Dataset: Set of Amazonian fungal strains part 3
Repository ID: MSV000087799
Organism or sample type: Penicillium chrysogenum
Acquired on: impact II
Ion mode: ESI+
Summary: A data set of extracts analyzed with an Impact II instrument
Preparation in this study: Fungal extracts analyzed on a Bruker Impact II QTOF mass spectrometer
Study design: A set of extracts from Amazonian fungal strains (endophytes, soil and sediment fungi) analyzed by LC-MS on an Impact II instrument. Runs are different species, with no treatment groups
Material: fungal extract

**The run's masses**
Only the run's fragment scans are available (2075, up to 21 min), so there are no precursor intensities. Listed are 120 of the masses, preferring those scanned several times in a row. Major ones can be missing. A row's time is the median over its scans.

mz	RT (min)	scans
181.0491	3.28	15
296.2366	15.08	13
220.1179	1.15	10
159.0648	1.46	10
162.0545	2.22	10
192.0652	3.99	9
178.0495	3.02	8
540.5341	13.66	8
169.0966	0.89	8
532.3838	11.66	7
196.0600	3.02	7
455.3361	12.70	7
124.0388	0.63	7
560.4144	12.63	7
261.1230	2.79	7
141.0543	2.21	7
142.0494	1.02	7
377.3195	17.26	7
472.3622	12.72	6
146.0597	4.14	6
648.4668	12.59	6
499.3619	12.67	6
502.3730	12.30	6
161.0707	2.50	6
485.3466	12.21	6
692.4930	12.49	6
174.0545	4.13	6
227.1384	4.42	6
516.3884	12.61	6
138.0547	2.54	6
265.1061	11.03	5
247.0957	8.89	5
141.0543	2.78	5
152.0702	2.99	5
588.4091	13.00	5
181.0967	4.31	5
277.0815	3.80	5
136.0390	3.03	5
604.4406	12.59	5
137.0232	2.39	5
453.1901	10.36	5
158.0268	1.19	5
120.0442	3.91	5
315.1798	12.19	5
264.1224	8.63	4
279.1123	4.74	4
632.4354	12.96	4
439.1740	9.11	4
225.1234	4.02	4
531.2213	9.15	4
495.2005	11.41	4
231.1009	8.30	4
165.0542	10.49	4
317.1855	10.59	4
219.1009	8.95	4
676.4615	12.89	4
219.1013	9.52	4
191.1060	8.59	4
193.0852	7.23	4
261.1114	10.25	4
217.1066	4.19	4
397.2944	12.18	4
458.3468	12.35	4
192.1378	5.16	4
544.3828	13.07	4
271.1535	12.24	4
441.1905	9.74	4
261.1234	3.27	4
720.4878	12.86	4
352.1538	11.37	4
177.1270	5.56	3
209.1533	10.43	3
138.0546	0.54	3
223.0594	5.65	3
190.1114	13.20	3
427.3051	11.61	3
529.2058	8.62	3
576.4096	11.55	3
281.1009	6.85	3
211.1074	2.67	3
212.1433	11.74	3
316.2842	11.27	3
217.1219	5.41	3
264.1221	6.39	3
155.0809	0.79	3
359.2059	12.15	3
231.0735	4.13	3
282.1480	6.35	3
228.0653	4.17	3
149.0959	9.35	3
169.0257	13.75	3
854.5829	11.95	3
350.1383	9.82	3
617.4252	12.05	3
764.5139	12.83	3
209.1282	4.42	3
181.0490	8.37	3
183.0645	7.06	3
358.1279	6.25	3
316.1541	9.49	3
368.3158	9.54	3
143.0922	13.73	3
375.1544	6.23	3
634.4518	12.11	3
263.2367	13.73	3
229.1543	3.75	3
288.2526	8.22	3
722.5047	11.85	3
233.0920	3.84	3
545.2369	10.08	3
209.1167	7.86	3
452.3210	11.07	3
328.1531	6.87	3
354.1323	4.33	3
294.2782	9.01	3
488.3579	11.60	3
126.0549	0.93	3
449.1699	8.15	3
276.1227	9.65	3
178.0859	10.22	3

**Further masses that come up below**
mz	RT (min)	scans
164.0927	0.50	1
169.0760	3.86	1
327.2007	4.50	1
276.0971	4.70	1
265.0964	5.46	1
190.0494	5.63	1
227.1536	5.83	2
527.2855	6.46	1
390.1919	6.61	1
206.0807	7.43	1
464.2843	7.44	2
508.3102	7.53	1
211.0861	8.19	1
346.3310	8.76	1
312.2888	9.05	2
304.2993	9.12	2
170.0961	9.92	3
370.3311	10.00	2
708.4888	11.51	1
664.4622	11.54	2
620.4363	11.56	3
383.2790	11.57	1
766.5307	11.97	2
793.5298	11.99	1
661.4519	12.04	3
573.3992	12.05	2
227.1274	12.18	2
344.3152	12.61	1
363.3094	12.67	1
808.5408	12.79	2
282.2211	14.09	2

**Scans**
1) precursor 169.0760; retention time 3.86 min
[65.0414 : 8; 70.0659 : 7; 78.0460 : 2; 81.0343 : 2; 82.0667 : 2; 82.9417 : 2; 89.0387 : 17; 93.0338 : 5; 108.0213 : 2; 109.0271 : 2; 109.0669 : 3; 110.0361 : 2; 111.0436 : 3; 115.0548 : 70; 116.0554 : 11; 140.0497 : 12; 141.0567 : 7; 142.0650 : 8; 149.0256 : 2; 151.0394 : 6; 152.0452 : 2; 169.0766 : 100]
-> Tentatively Norharman, c1ccc2c(c1)[nH]c1cnccc12 (C11H8N2, [M+H]+). (p = 0.56). Likely class: Indoles and derivatives.
Chance of each structure for C11H8N2 [M+H]+: Norharman, c1ccc2c(c1)[nH]c1cnccc12, p=0.56; 5-Carboline, c1ccc2c(c1)[nH]c1ccncc12, p=0.05; none of these, p=0.39
Fragment ions: 89.0387: C7H5+ (C4H4N2 lost); 115.0548: C9H7+ (C2H2N2 lost); 140.0497: C10H6N+ (CH3N lost); 142.0650: C10H8N+ (HCN lost); 169.0766: C11H9N2+ (precursor)

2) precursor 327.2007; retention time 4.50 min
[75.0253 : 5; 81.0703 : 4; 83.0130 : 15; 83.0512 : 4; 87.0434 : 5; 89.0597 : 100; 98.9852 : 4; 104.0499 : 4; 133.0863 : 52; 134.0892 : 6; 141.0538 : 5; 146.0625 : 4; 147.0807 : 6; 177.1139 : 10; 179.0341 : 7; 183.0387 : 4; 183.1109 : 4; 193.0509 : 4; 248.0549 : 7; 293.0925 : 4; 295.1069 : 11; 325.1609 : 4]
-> Tentatively heptaethylene glycol, OCCOCCOCCOCCOCCOCCOCCO (C14H30O8, [M+H]+). (p = 0.68). Likely class: Organooxygen compounds.
Chance of each structure for C14H30O8 [M+H]+: heptaethylene glycol, OCCOCCOCCOCCOCCOCCOCCO, p=0.68; none of these, p=0.32
Fragment ions: 81.0703: C6H9+; 83.0130: C4H3O2+; 87.0434: C4H7O2+; 89.0597: C4H9O2+; 133.0863: C6H13O3+; 141.0538: C7H9O3+; 147.0807: C10H11O+

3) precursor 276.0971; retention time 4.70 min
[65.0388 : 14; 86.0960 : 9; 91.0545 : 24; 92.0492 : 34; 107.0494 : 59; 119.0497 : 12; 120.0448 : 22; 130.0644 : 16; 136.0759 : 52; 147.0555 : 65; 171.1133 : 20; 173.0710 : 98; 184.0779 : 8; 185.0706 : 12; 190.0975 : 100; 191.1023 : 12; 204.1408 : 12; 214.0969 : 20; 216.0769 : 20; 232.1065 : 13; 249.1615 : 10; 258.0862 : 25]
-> Level 3: C13H13N3O4 | [M+H]+ | c12ccccc1[nH]c(C(C)NC(=O)CC(=O)O)nc2=O or isomer. Compound class: Diazanaphthalenes.
Fragment ions: 92.0492: C6H6N+; 120.0448: C7H6NO+; 130.0644: C9H8N+; 147.0555: C8H7N2O+; 173.0710: C10H9N2O+; 190.0975: C10H12N3O+ (C3H2O3 lost); 214.0969: C12H12N3O+ (CH2O3 lost); 216.0769: C11H10N3O2+ (C2H4O2 lost); 258.0862: C13H12N3O3+ (H2O lost)

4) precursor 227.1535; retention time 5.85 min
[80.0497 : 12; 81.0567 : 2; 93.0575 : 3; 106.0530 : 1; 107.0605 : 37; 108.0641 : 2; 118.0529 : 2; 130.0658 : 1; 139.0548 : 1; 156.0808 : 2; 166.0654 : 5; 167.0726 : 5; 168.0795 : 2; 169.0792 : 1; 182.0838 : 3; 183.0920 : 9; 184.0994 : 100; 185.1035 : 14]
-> Likely N-Isopropyl-N-phenyl-p-phenylenediamine, CC(C)Nc1ccc(Nc2ccccc2)cc1 (C15H18N2, [M+H]+). (p = 0.85).
Chance of each structure for C15H18N2 [M+H]+: N-Isopropyl-N-phenyl-p-phenylenediamine, CC(C)Nc1ccc(Nc2ccccc2)cc1, p=0.85; none of these, p=0.15
Fragment ions: 80.0497: C5H6N+; 107.0605: C6H7N2+; 183.0920: C12H11N2+ (C3H8 lost); 184.0994: C12H12N2+•

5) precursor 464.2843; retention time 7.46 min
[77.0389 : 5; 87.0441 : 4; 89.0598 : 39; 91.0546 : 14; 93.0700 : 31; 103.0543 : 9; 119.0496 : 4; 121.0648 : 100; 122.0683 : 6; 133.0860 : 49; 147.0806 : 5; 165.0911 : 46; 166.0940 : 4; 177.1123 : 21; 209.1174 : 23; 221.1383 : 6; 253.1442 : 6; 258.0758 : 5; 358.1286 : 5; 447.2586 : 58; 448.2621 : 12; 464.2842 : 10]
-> Tentatively OCCOCCOCCOCCOCCOCCOCCOCCOc1ccccc1 (C22H38O9, [M+NH4]+). (p = 0.66). Likely class: Phenol ethers.
Chance of each structure for C22H38O9 [M+NH4]+: OCCOCCOCCOCCOCCOCCOCCOCCOc1ccccc1, p=0.66; none of these, p=0.34
Fragment ions: 77.0389: C6H5+; 87.0441: C4H7O2+; 89.0598: C4H9O2+; 91.0546: C7H7+; 93.0700: C7H9+; 103.0543: C8H7+; 121.0648: C8H9O+; 133.0860: C6H13O3+; 147.0806: C10H11O+; 165.0911: C10H13O2+; 177.1123: C8H17O4+; 209.1174: C12H17O3+; 221.1383: C10H21O5+; 253.1442: C14H21O4+; 447.2586: C22H39O9+ (NH3 lost); 464.2842: C22H42NO9+ (precursor)

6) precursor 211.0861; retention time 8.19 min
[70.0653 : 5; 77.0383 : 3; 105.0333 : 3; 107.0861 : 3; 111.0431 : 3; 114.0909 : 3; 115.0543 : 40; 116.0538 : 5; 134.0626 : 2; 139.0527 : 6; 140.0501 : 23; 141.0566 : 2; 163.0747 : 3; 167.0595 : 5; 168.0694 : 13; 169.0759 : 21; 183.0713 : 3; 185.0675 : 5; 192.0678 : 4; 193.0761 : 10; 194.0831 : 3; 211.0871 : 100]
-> Tentatively 1-acetyl beta carboline, CC(=O)c1nccc2c1[nH]c1ccccc12 or a related isomer (C13H10N2O, [M+H]+). (p = 0.56).
Chance of each structure for C13H10N2O [M+H]+: 1-acetyl beta carboline, CC(=O)c1nccc2c1[nH]c1ccccc12, p=0.46; 1-(1H-perimidin-2-yl)ethanone, CC(=O)C1=Nc2cccc3cccc(c23)N1, p=0.06; 1-(9H-pyrido[3,4-b]indol-4-yl)ethanone, CC(=O)c1cncc2[nH]c3ccccc3c12, p=0.03; none of these, p=0.45
Fragment ions: 77.0383: C6H5+; 105.0333: C7H5O+; 115.0543: C9H7+ (C4H4N2O lost); 140.0501: C10H6N+ (C3H5NO lost); 168.0694: C11H8N2+•; 169.0759: C11H9N2+ (C2H2O lost); 192.0678: C13H8N2+•; 193.0761: C13H9N2+ (H2O lost); 211.0871: C13H11N2O+ (precursor)

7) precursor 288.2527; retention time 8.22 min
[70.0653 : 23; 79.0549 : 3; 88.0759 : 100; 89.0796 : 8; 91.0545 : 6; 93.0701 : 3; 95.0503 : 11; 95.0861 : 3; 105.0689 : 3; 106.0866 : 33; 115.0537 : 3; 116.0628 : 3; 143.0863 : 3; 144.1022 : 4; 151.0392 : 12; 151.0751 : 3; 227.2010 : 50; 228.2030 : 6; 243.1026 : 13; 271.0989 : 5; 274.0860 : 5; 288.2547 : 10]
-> Level 3: C16H33NO3 | [M+H]+ | Lauryl diethanolamide or isomer | C(CCCCCC)CCCCC(=O)N(CCO)CCO Chain isomers are possible.
Fragment ions: 70.0653: C4H8N+; 88.0759: C4H10NO+; 95.0861: C7H11+; 106.0866: C4H12NO2+; 227.2010: C14H27O2+ (C2H7NO lost); 288.2547: C16H34NO3+ (precursor)

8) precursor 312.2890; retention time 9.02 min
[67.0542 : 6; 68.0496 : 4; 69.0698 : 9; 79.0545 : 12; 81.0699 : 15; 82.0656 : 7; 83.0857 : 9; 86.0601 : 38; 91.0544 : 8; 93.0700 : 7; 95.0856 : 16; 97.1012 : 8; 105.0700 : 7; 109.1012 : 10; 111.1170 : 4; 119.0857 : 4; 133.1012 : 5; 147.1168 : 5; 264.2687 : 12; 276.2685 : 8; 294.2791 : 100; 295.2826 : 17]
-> A weak lead: SPB 19:2;O2, C19H37NO2, [M+H]+. (p = 0.87).
Fragment ions: 67.0542: C5H7+; 69.0698: C5H9+; 79.0545: C6H7+; 81.0699: C6H9+; 82.0656: C5H8N+; 83.0857: C6H11+; 86.0601: C4H8NO+; 91.0544: C7H7+; 93.0700: C7H9+; 95.0856: C7H11+; 97.1012: C7H13+; 105.0700: C8H9+; 109.1012: C8H13+; 111.1170: C8H15+; 133.1012: C10H13+; 147.1168: C11H15+; 264.2687: C18H34N+ (CH4O2 lost); 276.2685: C19H34N+ (2 H2O lost); 294.2791: C19H36NO+ (H2O lost)

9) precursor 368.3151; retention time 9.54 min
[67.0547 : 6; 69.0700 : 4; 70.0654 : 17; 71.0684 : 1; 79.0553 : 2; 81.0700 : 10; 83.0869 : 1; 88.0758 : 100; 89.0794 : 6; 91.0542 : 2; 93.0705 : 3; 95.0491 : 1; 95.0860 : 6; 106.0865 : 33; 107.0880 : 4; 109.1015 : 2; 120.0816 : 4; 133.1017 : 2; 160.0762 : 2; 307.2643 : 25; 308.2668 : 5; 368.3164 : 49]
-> A weak lead: FA 18:2 amide of diethanolamine, C22H41NO3, [M+H]+. (p = 0.67).
Fragment ions: 67.0547: C5H7+; 69.0700: C5H9+; 70.0654: C4H8N+; 81.0700: C6H9+; 88.0758: C4H10NO+; 95.0860: C7H11+; 106.0865: C4H12NO2+; 120.0816: C8H10N+; 307.2643: C20H35O2+ (C2H7NO lost); 368.3164: C22H42NO3+ (precursor)

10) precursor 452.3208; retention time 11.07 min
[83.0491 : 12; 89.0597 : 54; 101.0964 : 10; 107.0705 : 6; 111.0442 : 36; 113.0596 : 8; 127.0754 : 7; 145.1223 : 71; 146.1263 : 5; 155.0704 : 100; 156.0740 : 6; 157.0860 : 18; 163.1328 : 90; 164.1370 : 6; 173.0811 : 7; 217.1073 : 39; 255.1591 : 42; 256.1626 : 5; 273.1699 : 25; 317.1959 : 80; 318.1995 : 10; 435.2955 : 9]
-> Tentatively Bis[2-(2-butoxyethoxy)ethyl] hexandioate, CCCCOCCOCCOC(=O)CCCCC(=O)OCCOCCOCCCC (C22H42O8, [M+NH4]+). (p = 0.69).
Chance of each structure for C22H42O8 [M+NH4]+: Bis[2-(2-butoxyethoxy)ethyl] hexandioate, CCCCOCCOCCOC(=O)CCCCC(=O)OCCOCCOCCCC, p=0.69; bis[2-(2-butoxyethoxy)ethyl] 2-propylpropanedioate, CCCCOCCOCCOC(=O)C(CCC)C(=O)OCCOCCOCCCC, p=0.03; none of these, p=0.28
Fragment ions: 83.0491: C5H7O+; 89.0597: C4H9O2+; 101.0964: C6H13O+; 107.0705: C4H11O3+; 111.0442: C6H7O2+; 113.0596: C6H9O2+; 127.0754: C7H11O2+; 145.1223: C8H17O2+; 155.0704: C8H11O3+; 157.0860: C8H13O3+; 163.1328: C8H19O3+; 173.0811: C8H13O4+; 217.1073: C10H17O5+; 435.2955: C22H43O8+ (NH3 lost)

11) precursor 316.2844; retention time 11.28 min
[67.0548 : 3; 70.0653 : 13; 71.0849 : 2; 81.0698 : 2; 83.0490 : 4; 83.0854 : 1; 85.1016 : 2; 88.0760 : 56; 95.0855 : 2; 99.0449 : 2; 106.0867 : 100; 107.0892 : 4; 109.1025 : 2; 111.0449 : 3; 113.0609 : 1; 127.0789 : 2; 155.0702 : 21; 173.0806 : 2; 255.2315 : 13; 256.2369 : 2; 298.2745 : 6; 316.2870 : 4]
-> [M+H]+ of C18H37NO3; probably N,N-bis(2-hydroxyethyl)tetradecanamide, CCCCCCCCCCCCCC(=O)N(CCO)CCO or a near isomer. (p = 0.72). Likely class: Fatty Acyls.
Fragment ions: 70.0653: C4H8N+; 83.0490: C5H7O+; 88.0760: C4H10NO+; 106.0867: C4H12NO2+; 255.2315: C16H31O2+ (C2H7NO lost); 298.2745: C18H36NO2+ (H2O lost); 316.2870: C18H38NO3+ (precursor)

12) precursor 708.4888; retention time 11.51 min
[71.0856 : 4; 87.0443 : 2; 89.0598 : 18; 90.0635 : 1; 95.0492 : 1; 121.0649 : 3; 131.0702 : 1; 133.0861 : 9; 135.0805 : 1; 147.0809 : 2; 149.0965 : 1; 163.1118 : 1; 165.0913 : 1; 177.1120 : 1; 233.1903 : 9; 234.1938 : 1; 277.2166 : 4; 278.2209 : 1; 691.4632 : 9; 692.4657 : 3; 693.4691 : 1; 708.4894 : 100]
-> Tentatively Octoxynol-11, CC(C)(C)CC(C)(C)c1ccc(OCCOCCOCCOCCOCCOCCOCCOCCOCCOCCOCCO)cc1 (C36H66O12, [M+NH4]+). (p = 0.50).
Chance of each structure for C36H66O12 [M+NH4]+: Octoxynol-11, CC(C)(C)CC(C)(C)c1ccc(OCCOCCOCCOCCOCCOCCOCCOCCOCCOCCOCCO)cc1, p=0.50; CCCCCCCCc1ccc(OCCOCCOCCOCCOCCOCCOCCOCCOCCOCCOCCO)cc1, p=0.11; none of these, p=0.39
Fragment ions: 71.0856: C5H11+; 87.0443: C4H7O2+; 89.0598: C4H9O2+; 95.0492: C6H7O+; 121.0649: C8H9O+; 131.0702: C6H11O3+; 133.0861: C6H13O3+; 135.0805: C9H11O+; 147.0809: C10H11O+; 149.0965: C10H13O+; 163.1118: C11H15O+; 165.0913: C10H13O2+; 177.1120: C8H17O4+; 233.1903: C16H25O+; 277.2166: C18H29O2+; 691.4632: C36H67O12+ (NH3 lost); 708.4894: C36H70NO12+ (precursor)

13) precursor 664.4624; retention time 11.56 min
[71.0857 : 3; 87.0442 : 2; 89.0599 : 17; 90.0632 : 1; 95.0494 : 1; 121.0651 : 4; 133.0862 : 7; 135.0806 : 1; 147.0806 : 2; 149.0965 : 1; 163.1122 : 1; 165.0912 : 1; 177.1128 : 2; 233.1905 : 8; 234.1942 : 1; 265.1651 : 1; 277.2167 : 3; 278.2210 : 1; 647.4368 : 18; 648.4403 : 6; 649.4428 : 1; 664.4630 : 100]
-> Tentatively Oxtoxynol-10, CC(C)(C)CC(C)(C)c1ccc(OCCOCCOCCOCCOCCOCCOCCOCCOCCOCCO)cc1 (C34H62O11, [M+NH4]+). (p = 0.58). Likely class: Benzene and substituted derivatives.
Chance of each structure for C34H62O11 [M+NH4]+: Oxtoxynol-10, CC(C)(C)CC(C)(C)c1ccc(OCCOCCOCCOCCOCCOCCOCCOCCOCCOCCO)cc1, p=0.58; CCCCCCCCc1ccc(OCCOCCOCCOCCOCCOCCOCCOCCOCCOCCO)cc1, p=0.10; CCCCCC(C)(C)c1ccc(OCCOCCOCCOCCOCCOCCOCCOCCOCCOCCO)cc1, p=0.04; none of these, p=0.28
Fragment ions: 71.0857: C5H11+; 87.0442: C4H7O2+; 89.0599: C4H9O2+; 121.0651: C8H9O+; 133.0862: C6H13O3+; 135.0806: C9H11O+; 147.0806: C10H11O+; 149.0965: C10H13O+; 163.1122: C11H15O+; 165.0912: C10H13O2+; 177.1128: C8H17O4+; 233.1905: C16H25O+; 277.2167: C18H29O2+; 647.4368: C34H63O11+ (NH3 lost); 664.4630: C34H66NO11+ (precursor)

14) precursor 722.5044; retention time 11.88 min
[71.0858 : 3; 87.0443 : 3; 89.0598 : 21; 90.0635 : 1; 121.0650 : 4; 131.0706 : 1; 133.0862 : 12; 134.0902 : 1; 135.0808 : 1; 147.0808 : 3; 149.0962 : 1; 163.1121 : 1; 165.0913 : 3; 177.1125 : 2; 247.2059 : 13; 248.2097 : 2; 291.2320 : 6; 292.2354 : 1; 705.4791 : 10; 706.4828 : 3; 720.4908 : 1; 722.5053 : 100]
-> Tentatively CCCCCCCCCc1ccc(OCCOCCOCCOCCOCCOCCOCCOCCOCCOCCOCCO)cc1 or a related isomer (C37H68O12, [M+NH4]+). (p = 0.52).
Chance of each structure for C37H68O12 [M+NH4]+: CCCCCCCCCc1ccc(OCCOCCOCCOCCOCCOCCOCCOCCOCCOCCOCCO)cc1, p=0.37; CCCCCCC(C)(C)c1ccc(OCCOCCOCCOCCOCCOCCOCCOCCOCCOCCOCCO)cc1, p=0.11; CCC(C)CCC(CC)c1ccc(OCCOCCOCCOCCOCCOCCOCCOCCOCCOCCOCCO)cc1, p=0.06; none of these, p=0.46
Fragment ions: 71.0858: C5H11+; 87.0443: C4H7O2+; 89.0598: C4H9O2+; 121.0650: C8H9O+; 133.0862: C6H13O3+; 147.0808: C10H11O+; 163.1121: C11H15O+; 165.0913: C10H13O2+; 177.1125: C8H17O4+; 247.2059: C17H27O+; 291.2320: C19H31O2+; 705.4791: C37H69O12+ (NH3 lost); 722.5053: C37H72NO12+ (precursor)

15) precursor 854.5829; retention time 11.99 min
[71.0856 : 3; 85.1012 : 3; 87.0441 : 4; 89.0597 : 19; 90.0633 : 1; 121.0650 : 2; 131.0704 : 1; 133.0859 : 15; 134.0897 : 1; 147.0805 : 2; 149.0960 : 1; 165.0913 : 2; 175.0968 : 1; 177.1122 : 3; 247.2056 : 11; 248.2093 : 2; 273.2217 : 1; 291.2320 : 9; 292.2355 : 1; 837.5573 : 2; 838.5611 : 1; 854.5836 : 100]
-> Tentatively CCCCCCCCCc1ccc(OCCOCCOCCOCCOCCOCCOCCOCCOCCOCCOCCOCCOCCOCCO)cc1 or a related isomer (C43H80O15, [M+NH4]+). (p = 0.51).
Chance of each structure for C43H80O15 [M+NH4]+: CCCCCCCCCc1ccc(OCCOCCOCCOCCOCCOCCOCCOCCOCCOCCOCCOCCOCCOCCO)cc1, p=0.41; CCCCCCC(C)(C)c1ccc(OCCOCCOCCOCCOCCOCCOCCOCCOCCOCCOCCOCCOCCOCCO)cc1, p=0.19; none of these, p=0.40
Fragment ions: 71.0856: C5H11+; 85.1012: C6H13+; 87.0441: C4H7O2+; 89.0597: C4H9O2+; 121.0650: C8H9O+; 131.0704: C6H11O3+; 133.0859: C6H13O3+; 147.0805: C10H11O+; 149.0960: C10H13O+; 165.0913: C10H13O2+; 175.0968: C8H15O4+; 177.1122: C8H17O4+; 247.2056: C17H27O+; 291.2320: C19H31O2+; 837.5573: C43H81O15+ (NH3 lost); 854.5836: C43H84NO15+ (precursor)

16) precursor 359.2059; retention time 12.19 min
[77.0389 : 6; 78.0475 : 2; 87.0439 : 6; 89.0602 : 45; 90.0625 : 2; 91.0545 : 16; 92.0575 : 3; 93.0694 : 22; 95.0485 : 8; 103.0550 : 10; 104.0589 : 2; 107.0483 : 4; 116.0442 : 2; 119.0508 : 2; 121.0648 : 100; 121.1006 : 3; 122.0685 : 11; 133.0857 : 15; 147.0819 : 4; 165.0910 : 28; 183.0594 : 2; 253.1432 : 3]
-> Tentatively OCCOCCOCCOCCOCCOCCOc1ccccc1 (C18H30O7, [M+H]+). (p = 0.65). Likely class: Phenol ethers.
Chance of each structure for C18H30O7 [M+H]+: OCCOCCOCCOCCOCCOCCOc1ccccc1, p=0.65; none of these, p=0.35
Fragment ions: 77.0389: C6H5+; 87.0439: C4H7O2+; 89.0602: C4H9O2+; 91.0545: C7H7+; 93.0694: C7H9+; 95.0485: C6H7O+; 103.0550: C8H7+; 121.0648: C8H9O+; 133.0857: C6H13O3+; 165.0910: C10H13O2+

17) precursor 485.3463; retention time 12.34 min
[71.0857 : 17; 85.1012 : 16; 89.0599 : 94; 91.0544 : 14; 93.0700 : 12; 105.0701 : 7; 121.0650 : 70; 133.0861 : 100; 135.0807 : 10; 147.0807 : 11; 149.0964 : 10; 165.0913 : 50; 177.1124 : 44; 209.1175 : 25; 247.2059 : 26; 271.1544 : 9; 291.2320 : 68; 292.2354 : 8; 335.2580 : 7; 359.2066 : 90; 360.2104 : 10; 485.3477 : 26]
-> Tentatively CCCCCCCCCc1ccc(OCCOCCOCCOCCOCCOCCO)cc1 or a related isomer (C27H48O7, [M+H]+). (p = 0.51). Likely class: Benzene and substituted derivatives.
Chance of each structure for C27H48O7 [M+H]+: CCCCCCCCCc1ccc(OCCOCCOCCOCCOCCOCCO)cc1, p=0.12; CCCCCCC(C)(C)c1ccc(OCCOCCOCCOCCOCCOCCO)cc1, p=0.12; none of these, p=0.76
Fragment ions: 71.0857: C5H11+; 85.1012: C6H13+; 91.0544: C7H7+; 93.0700: C7H9+; 105.0701: C8H9+; 121.0650: C8H9O+; 135.0807: C9H11O+; 147.0807: C10H11O+; 149.0964: C10H13O+; 165.0913: C10H13O2+; 209.1175: C12H17O3+; 247.2059: C17H27O+; 271.1544: C14H23O5+; 291.2320: C19H31O2+; 335.2580: C21H35O3+; 359.2066: C18H31O7+; 485.3477: C27H49O7+ (precursor)

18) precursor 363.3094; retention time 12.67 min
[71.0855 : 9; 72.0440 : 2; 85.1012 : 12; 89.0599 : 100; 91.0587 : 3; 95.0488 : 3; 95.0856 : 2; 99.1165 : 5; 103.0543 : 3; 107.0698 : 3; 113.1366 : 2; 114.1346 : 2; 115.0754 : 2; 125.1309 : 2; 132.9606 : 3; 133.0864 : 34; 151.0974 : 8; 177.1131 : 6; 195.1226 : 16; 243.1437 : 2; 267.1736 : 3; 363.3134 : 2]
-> Tentatively 3,6,9,12-Tetraoxatetracosan-1-ol, CCCCCCCCCCCCOCCOCCOCCOCCO or a related isomer (C20H42O5, [M+H]+). (p = 0.62). Likely class: Organooxygen compounds.
Fragment ions: 71.0855: C5H11+; 85.1012: C6H13+; 99.1165: C7H15+; 151.0974: C6H15O4+; 195.1226: C8H19O5+; 363.3134: C20H43O5+ (precursor)

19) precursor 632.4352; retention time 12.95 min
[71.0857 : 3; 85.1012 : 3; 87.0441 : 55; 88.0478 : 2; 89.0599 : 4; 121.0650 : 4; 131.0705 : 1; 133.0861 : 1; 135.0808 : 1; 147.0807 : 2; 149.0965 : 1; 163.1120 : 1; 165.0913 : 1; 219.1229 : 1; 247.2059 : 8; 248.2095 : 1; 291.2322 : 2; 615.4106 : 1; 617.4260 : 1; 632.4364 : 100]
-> Tentatively CCCCCCCCCc1ccc(OCCOCCOCCOCCOCCOCCOCCOCCOC(C)=O)cc1 (C33H58O10, [M+NH4]+). (p = 0.62). Likely class: Phenol ethers.
Chance of each structure for C33H58O10 [M+NH4]+: CCCCCCCCCc1ccc(OCCOCCOCCOCCOCCOCCOCCOCCOC(C)=O)cc1, p=0.62; CCCCCCCCCc1ccc(OCCOCCOCCOCCOCCOCCOCCOCCOCC=O)cc1, p=0.05; none of these, p=0.33
Fragment ions: 71.0857: C5H11+; 85.1012: C6H13+; 87.0441: C4H7O2+; 89.0599: C4H9O2+; 121.0650: C8H9O+; 247.2059: C17H27O+; 632.4364: C33H62NO10+ (precursor)

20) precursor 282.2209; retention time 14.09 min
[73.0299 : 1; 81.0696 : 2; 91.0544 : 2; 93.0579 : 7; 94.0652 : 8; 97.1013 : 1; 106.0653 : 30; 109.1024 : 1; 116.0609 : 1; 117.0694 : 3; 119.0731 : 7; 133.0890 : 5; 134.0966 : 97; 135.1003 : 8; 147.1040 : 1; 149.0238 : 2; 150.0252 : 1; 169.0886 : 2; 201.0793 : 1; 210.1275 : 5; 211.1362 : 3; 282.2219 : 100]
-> Tentatively N-phenyl-4-(2,4,4-trimethylpentan-2-yl)aniline, CC(C)(C)CC(C)(C)c1ccc(Nc2ccccc2)cc1 (C20H27N, [M+H]+). (p = 0.55). Likely class: Benzene and substituted derivatives.
Chance of each structure for C20H27N [M+H]+: N-phenyl-4-(2,4,4-trimethylpentan-2-yl)aniline, CC(C)(C)CC(C)(C)c1ccc(Nc2ccccc2)cc1, p=0.55; DBDPA, CC(C)(C)c1ccc(Nc2ccc(C(C)(C)C)cc2)cc1, p=0.10; 4-(2-methylheptan-2-yl)-N-phenylaniline, CCCCCC(C)(C)c1ccc(Nc2ccccc2)cc1, p=0.06; none of these, p=0.29
Fragment ions: 94.0652: C6H8N+; 106.0653: C7H8N+; 134.0966: C9H12N+; 210.1275: C15H16N+ (C5H12 lost); 282.2219: C20H28N+ (precursor)

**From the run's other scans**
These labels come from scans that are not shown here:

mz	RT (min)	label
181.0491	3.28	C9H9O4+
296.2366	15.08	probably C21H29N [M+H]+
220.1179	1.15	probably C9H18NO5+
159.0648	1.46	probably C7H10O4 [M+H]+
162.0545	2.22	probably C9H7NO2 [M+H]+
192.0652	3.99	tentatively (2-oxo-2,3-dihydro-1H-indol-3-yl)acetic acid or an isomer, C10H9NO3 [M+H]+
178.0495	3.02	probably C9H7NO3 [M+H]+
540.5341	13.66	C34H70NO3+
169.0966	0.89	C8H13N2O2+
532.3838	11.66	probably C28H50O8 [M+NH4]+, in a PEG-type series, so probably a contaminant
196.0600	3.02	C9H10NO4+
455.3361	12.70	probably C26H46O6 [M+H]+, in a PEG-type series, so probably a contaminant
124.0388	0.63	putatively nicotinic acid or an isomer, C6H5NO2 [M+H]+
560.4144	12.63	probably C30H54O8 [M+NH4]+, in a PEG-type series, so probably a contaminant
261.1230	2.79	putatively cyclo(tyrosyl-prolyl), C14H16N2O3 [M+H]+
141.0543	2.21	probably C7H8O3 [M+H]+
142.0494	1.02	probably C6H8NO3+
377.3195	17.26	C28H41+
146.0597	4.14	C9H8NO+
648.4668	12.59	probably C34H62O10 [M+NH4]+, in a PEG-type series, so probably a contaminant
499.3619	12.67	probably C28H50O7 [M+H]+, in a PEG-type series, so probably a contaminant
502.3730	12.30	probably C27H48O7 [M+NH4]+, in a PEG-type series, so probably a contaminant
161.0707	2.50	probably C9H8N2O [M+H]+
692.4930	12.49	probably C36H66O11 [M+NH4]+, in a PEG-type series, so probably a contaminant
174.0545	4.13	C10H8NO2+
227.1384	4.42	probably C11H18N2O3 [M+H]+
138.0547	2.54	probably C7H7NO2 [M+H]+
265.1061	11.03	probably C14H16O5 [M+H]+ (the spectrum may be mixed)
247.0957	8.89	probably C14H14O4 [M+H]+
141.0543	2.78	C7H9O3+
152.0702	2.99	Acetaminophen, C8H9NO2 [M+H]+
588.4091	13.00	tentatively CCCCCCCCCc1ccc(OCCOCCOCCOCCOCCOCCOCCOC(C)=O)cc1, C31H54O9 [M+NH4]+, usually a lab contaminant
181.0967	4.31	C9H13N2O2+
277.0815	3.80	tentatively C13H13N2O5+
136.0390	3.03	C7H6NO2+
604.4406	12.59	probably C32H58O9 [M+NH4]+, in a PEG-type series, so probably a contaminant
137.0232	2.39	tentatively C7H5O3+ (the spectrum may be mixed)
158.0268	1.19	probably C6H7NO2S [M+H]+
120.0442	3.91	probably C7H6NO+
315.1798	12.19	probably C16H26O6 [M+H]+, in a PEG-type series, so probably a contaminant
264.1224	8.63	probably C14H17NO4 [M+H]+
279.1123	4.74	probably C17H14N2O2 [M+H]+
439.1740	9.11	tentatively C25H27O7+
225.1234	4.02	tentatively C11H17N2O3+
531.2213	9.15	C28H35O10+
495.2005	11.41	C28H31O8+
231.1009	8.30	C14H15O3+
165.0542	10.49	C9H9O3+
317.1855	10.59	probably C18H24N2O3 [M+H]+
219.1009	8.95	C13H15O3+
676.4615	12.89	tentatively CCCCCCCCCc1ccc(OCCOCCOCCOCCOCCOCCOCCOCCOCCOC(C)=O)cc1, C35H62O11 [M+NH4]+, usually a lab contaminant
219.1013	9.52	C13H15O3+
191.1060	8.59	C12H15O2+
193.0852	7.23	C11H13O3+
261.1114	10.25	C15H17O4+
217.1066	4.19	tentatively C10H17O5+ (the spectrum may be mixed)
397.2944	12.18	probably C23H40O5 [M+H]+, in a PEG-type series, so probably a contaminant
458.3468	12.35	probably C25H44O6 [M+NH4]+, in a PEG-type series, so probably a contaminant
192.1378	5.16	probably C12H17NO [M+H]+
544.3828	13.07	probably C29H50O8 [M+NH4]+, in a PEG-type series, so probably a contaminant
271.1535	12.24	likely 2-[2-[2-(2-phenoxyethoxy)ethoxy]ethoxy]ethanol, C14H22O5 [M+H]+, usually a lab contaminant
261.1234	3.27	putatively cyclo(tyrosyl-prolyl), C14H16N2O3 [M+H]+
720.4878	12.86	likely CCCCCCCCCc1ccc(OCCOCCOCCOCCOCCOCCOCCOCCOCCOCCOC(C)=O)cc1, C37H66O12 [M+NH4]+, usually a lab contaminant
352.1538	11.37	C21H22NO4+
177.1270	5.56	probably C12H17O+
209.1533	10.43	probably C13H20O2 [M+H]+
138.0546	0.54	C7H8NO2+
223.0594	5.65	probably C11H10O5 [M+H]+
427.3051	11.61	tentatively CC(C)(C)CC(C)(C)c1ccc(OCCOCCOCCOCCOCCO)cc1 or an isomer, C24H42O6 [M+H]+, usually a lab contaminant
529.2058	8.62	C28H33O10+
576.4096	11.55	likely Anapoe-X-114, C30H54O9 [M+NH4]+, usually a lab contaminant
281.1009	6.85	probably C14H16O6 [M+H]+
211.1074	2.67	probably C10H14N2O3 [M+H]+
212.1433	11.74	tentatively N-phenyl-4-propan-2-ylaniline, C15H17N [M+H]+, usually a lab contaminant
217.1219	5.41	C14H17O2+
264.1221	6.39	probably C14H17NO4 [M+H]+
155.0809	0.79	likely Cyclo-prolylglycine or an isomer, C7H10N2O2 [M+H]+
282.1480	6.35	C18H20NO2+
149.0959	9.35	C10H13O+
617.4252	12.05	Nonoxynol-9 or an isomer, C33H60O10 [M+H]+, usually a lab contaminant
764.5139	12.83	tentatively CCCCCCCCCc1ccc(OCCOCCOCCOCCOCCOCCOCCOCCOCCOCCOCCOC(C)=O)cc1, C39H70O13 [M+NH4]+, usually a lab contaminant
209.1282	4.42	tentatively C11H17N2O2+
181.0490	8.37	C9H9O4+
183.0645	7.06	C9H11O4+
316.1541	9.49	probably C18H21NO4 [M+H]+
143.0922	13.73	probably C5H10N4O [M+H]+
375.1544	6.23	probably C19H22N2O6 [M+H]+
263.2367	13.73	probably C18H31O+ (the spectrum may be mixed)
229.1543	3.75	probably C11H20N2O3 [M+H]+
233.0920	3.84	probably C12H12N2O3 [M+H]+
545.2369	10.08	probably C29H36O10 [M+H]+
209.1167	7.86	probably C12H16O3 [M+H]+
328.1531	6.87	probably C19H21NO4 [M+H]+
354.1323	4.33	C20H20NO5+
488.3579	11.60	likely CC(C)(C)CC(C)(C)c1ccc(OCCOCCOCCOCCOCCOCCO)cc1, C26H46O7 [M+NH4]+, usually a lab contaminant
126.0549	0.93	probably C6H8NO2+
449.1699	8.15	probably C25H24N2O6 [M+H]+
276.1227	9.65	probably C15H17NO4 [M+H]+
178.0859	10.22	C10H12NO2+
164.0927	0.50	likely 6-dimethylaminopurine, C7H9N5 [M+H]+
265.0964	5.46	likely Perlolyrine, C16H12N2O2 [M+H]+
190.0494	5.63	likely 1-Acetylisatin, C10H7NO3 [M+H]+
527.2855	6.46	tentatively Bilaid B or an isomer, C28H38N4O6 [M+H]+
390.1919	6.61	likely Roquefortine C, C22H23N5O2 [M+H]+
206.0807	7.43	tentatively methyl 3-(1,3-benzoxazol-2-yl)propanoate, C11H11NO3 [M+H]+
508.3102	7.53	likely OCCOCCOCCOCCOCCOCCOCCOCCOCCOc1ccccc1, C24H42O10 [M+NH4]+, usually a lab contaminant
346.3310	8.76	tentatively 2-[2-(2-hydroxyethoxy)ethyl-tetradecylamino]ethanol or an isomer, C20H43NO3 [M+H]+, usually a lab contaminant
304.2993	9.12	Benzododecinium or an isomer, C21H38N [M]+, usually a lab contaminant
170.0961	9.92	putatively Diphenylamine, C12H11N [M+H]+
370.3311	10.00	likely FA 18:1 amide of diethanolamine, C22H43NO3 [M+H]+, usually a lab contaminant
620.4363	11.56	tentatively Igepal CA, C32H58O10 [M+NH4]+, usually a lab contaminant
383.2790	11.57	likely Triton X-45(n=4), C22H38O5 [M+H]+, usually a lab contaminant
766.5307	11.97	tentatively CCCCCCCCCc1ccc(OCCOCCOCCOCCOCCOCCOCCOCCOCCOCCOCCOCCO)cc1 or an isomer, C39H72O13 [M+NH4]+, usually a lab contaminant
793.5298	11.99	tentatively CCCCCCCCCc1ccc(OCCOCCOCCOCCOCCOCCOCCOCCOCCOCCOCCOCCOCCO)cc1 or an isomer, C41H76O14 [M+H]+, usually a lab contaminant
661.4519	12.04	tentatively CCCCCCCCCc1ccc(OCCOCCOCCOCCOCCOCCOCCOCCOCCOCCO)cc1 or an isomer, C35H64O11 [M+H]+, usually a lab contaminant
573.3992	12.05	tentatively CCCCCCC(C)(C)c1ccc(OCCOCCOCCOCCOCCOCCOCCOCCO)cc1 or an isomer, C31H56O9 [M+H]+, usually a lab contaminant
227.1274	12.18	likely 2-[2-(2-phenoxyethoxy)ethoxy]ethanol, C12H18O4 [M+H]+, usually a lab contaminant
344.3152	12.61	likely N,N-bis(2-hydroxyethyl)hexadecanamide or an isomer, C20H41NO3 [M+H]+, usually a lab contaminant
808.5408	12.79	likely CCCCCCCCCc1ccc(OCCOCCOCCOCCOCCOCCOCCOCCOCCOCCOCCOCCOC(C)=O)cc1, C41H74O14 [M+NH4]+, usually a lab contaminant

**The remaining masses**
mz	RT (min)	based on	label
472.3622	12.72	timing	probably [M+NH4]+ of the molecule that gives 455.3361 (C26H46O6), in a PEG-type series, so probably a contaminant
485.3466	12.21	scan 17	tentatively CCCCCCCCCc1ccc(OCCOCCOCCOCCOCCOCCO)cc1 or an isomer, C27H48O7 [M+H]+, usually a lab contaminant
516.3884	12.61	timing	probably [M+NH4]+ of the molecule that gives 499.3619 (C28H50O7), in a PEG-type series, so probably a contaminant
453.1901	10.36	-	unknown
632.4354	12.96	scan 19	tentatively CCCCCCCCCc1ccc(OCCOCCOCCOCCOCCOCCOCCOCCOC(C)=O)cc1, C33H58O10 [M+NH4]+, usually a lab contaminant
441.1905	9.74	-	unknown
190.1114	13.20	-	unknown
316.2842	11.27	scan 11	likely N,N-bis(2-hydroxyethyl)tetradecanamide or an isomer, C18H37NO3 [M+H]+, usually a lab contaminant
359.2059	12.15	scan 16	tentatively OCCOCCOCCOCCOCCOCCOc1ccccc1, C18H30O7 [M+H]+, usually a lab contaminant
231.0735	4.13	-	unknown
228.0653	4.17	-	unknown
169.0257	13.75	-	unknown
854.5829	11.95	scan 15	tentatively CCCCCCCCCc1ccc(OCCOCCOCCOCCOCCOCCOCCOCCOCCOCCOCCOCCOCCOCCO)cc1 or an isomer, C43H80O15 [M+NH4]+, usually a lab contaminant
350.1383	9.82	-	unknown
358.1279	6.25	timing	probably [M+H-NH3]+ of the molecule that gives 375.1544 (C19H22N2O6)
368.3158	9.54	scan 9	tentatively FA 18:2 amide of diethanolamine, C22H41NO3 [M+H]+, usually a lab contaminant
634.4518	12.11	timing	probably [M+NH4]+ of the molecule that gives 617.4252 (Nonoxynol-9 or an isomer), usually a lab contaminant
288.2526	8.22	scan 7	tentatively Lauryl diethanolamide or an isomer, C16H33NO3 [M+H]+, usually a lab contaminant
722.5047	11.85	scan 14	tentatively CCCCCCCCCc1ccc(OCCOCCOCCOCCOCCOCCOCCOCCOCCOCCOCCO)cc1 or an isomer, C37H68O12 [M+NH4]+, usually a lab contaminant
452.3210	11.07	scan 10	tentatively Bis[2-(2-butoxyethoxy)ethyl] hexandioate, C22H42O8 [M+NH4]+, usually a lab contaminant
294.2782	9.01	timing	probably [M+H-H2O]+ of the molecule that gives 312.2888 (tentatively SPB 19:2;O2)
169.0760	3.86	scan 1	tentatively Norharman, C11H8N2 [M+H]+
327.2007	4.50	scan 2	tentatively heptaethylene glycol, C14H30O8 [M+H]+, usually a lab contaminant
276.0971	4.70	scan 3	tentatively CC(NC(=O)CC(=O)O)c1nc(=O)c2ccccc2[nH]1 or an isomer, C13H13N3O4 [M+H]+
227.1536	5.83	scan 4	likely N-Isopropyl-N-phenyl-p-phenylenediamine, C15H18N2 [M+H]+, usually a lab contaminant
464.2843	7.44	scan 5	tentatively OCCOCCOCCOCCOCCOCCOCCOCCOc1ccccc1, C22H38O9 [M+NH4]+, usually a lab contaminant
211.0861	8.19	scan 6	tentatively 1-acetyl beta carboline or an isomer, C13H10N2O [M+H]+
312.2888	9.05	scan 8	tentatively SPB 19:2;O2, C19H37NO2 [M+H]+
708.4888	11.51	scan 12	tentatively Octoxynol-11, C36H66O12 [M+NH4]+, usually a lab contaminant
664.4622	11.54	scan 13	tentatively Oxtoxynol-10, C34H62O11 [M+NH4]+, usually a lab contaminant
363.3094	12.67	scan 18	tentatively 3,6,9,12-Tetraoxatetracosan-1-ol or an isomer, C20H42O5 [M+H]+, usually a lab contaminant
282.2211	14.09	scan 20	tentatively N-phenyl-4-(2,4,4-trimethylpentan-2-yl)aniline, C20H27N [M+H]+, usually a lab contaminant

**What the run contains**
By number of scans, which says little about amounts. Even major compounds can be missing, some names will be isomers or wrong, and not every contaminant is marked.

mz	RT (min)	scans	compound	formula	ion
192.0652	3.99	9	tentatively (2-oxo-2,3-dihydro-1H-indol-3-yl)acetic acid or an isomer	C10H9NO3	[M+H]+
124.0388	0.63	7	putatively nicotinic acid or an isomer	C6H5NO2	[M+H]+
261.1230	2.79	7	putatively cyclo(tyrosyl-prolyl)	C14H16N2O3	[M+H]+
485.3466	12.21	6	tentatively CCCCCCCCCc1ccc(OCCOCCOCCOCCOCCOCCO)cc1 or an isomer, usually a lab contaminant	C27H48O7	[M+H]+
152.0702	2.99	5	Acetaminophen	C8H9NO2	[M+H]+
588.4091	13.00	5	tentatively CCCCCCCCCc1ccc(OCCOCCOCCOCCOCCOCCOCCOC(C)=O)cc1, usually a lab contaminant	C31H54O9	[M+NH4]+
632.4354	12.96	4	tentatively CCCCCCCCCc1ccc(OCCOCCOCCOCCOCCOCCOCCOCCOC(C)=O)cc1, usually a lab contaminant	C33H58O10	[M+NH4]+
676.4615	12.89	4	tentatively CCCCCCCCCc1ccc(OCCOCCOCCOCCOCCOCCOCCOCCOCCOC(C)=O)cc1, usually a lab contaminant	C35H62O11	[M+NH4]+
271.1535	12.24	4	likely 2-[2-[2-(2-phenoxyethoxy)ethoxy]ethoxy]ethanol, usually a lab contaminant	C14H22O5	[M+H]+
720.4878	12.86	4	likely CCCCCCCCCc1ccc(OCCOCCOCCOCCOCCOCCOCCOCCOCCOCCOC(C)=O)cc1, usually a lab contaminant	C37H66O12	[M+NH4]+
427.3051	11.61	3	tentatively CC(C)(C)CC(C)(C)c1ccc(OCCOCCOCCOCCOCCO)cc1 or an isomer, usually a lab contaminant	C24H42O6	[M+H]+
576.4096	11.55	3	likely Anapoe-X-114, usually a lab contaminant	C30H54O9	[M+NH4]+
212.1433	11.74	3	tentatively N-phenyl-4-propan-2-ylaniline, usually a lab contaminant	C15H17N	[M+H]+
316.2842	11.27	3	likely N,N-bis(2-hydroxyethyl)tetradecanamide or an isomer, usually a lab contaminant	C18H37NO3	[M+H]+
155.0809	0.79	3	likely Cyclo-prolylglycine or an isomer	C7H10N2O2	[M+H]+
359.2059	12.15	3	tentatively OCCOCCOCCOCCOCCOCCOc1ccccc1, usually a lab contaminant	C18H30O7	[M+H]+
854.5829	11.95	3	tentatively CCCCCCCCCc1ccc(OCCOCCOCCOCCOCCOCCOCCOCCOCCOCCOCCOCCOCCOCCO)cc1 or an isomer, usually a lab contaminant	C43H80O15	[M+NH4]+
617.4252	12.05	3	Nonoxynol-9 or an isomer, usually a lab contaminant	C33H60O10	[M+H]+
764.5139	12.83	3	tentatively CCCCCCCCCc1ccc(OCCOCCOCCOCCOCCOCCOCCOCCOCCOCCOCCOC(C)=O)cc1, usually a lab contaminant	C39H70O13	[M+NH4]+
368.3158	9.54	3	tentatively FA 18:2 amide of diethanolamine, usually a lab contaminant	C22H41NO3	[M+H]+
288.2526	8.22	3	tentatively Lauryl diethanolamide or an isomer, usually a lab contaminant	C16H33NO3	[M+H]+
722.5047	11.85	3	tentatively CCCCCCCCCc1ccc(OCCOCCOCCOCCOCCOCCOCCOCCOCCOCCOCCO)cc1 or an isomer, usually a lab contaminant	C37H68O12	[M+NH4]+
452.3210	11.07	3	tentatively Bis[2-(2-butoxyethoxy)ethyl] hexandioate, usually a lab contaminant	C22H42O8	[M+NH4]+
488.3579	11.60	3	likely CC(C)(C)CC(C)(C)c1ccc(OCCOCCOCCOCCOCCOCCO)cc1, usually a lab contaminant	C26H46O7	[M+NH4]+
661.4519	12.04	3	tentatively CCCCCCCCCc1ccc(OCCOCCOCCOCCOCCOCCOCCOCCOCCOCCO)cc1 or an isomer, usually a lab contaminant	C35H64O11	[M+H]+
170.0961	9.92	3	putatively Diphenylamine	C12H11N	[M+H]+
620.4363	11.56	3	tentatively Igepal CA, usually a lab contaminant	C32H58O10	[M+NH4]+
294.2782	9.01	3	tentatively SPB 19:2;O2	C19H37NO2	probably [M+H-H2O]+
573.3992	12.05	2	tentatively CCCCCCC(C)(C)c1ccc(OCCOCCOCCOCCOCCOCCOCCOCCO)cc1 or an isomer, usually a lab contaminant	C31H56O9	[M+H]+
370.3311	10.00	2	likely FA 18:1 amide of diethanolamine, usually a lab contaminant	C22H43NO3	[M+H]+
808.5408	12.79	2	likely CCCCCCCCCc1ccc(OCCOCCOCCOCCOCCOCCOCCOCCOCCOCCOCCOCCOC(C)=O)cc1, usually a lab contaminant	C41H74O14	[M+NH4]+
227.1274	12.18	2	likely 2-[2-(2-phenoxyethoxy)ethoxy]ethanol, usually a lab contaminant	C12H18O4	[M+H]+
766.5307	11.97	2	tentatively CCCCCCCCCc1ccc(OCCOCCOCCOCCOCCOCCOCCOCCOCCOCCOCCOCCO)cc1 or an isomer, usually a lab contaminant	C39H72O13	[M+NH4]+
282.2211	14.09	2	tentatively N-phenyl-4-(2,4,4-trimethylpentan-2-yl)aniline, usually a lab contaminant	C20H27N	[M+H]+
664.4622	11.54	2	tentatively Oxtoxynol-10, usually a lab contaminant	C34H62O11	[M+NH4]+
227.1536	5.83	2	likely N-Isopropyl-N-phenyl-p-phenylenediamine, usually a lab contaminant	C15H18N2	[M+H]+
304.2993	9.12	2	Benzododecinium or an isomer, usually a lab contaminant	C21H38N	[M]+
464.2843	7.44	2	tentatively OCCOCCOCCOCCOCCOCCOCCOCCOc1ccccc1, usually a lab contaminant	C22H38O9	[M+NH4]+
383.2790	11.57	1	likely Triton X-45(n=4), usually a lab contaminant	C22H38O5	[M+H]+
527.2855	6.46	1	tentatively Bilaid B or an isomer	C28H38N4O6	[M+H]+
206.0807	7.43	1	tentatively methyl 3-(1,3-benzoxazol-2-yl)propanoate	C11H11NO3	[M+H]+
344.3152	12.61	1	likely N,N-bis(2-hydroxyethyl)hexadecanamide or an isomer, usually a lab contaminant	C20H41NO3	[M+H]+
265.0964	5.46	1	likely Perlolyrine	C16H12N2O2	[M+H]+
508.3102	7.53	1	likely OCCOCCOCCOCCOCCOCCOCCOCCOCCOc1ccccc1, usually a lab contaminant	C24H42O10	[M+NH4]+
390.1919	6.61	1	likely Roquefortine C	C22H23N5O2	[M+H]+
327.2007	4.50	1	tentatively heptaethylene glycol, usually a lab contaminant	C14H30O8	[M+H]+
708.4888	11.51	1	tentatively Octoxynol-11, usually a lab contaminant	C36H66O12	[M+NH4]+
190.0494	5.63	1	likely 1-Acetylisatin	C10H7NO3	[M+H]+
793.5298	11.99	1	tentatively CCCCCCCCCc1ccc(OCCOCCOCCOCCOCCOCCOCCOCCOCCOCCOCCOCCOCCO)cc1 or an isomer, usually a lab contaminant	C41H76O14	[M+H]+
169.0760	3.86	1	tentatively Norharman	C11H8N2	[M+H]+
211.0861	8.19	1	tentatively 1-acetyl beta carboline or an isomer	C13H10N2O	[M+H]+
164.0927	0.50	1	likely 6-dimethylaminopurine	C7H9N5	[M+H]+
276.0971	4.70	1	tentatively CC(NC(=O)CC(=O)O)c1nc(=O)c2ccccc2[nH]1 or an isomer	C13H13N3O4	[M+H]+
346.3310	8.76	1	tentatively 2-[2-(2-hydroxyethoxy)ethyl-tetradecylamino]ethanol or an isomer, usually a lab contaminant	C20H43NO3	[M+H]+
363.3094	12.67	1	tentatively 3,6,9,12-Tetraoxatetracosan-1-ol or an isomer, usually a lab contaminant	C20H42O5	[M+H]+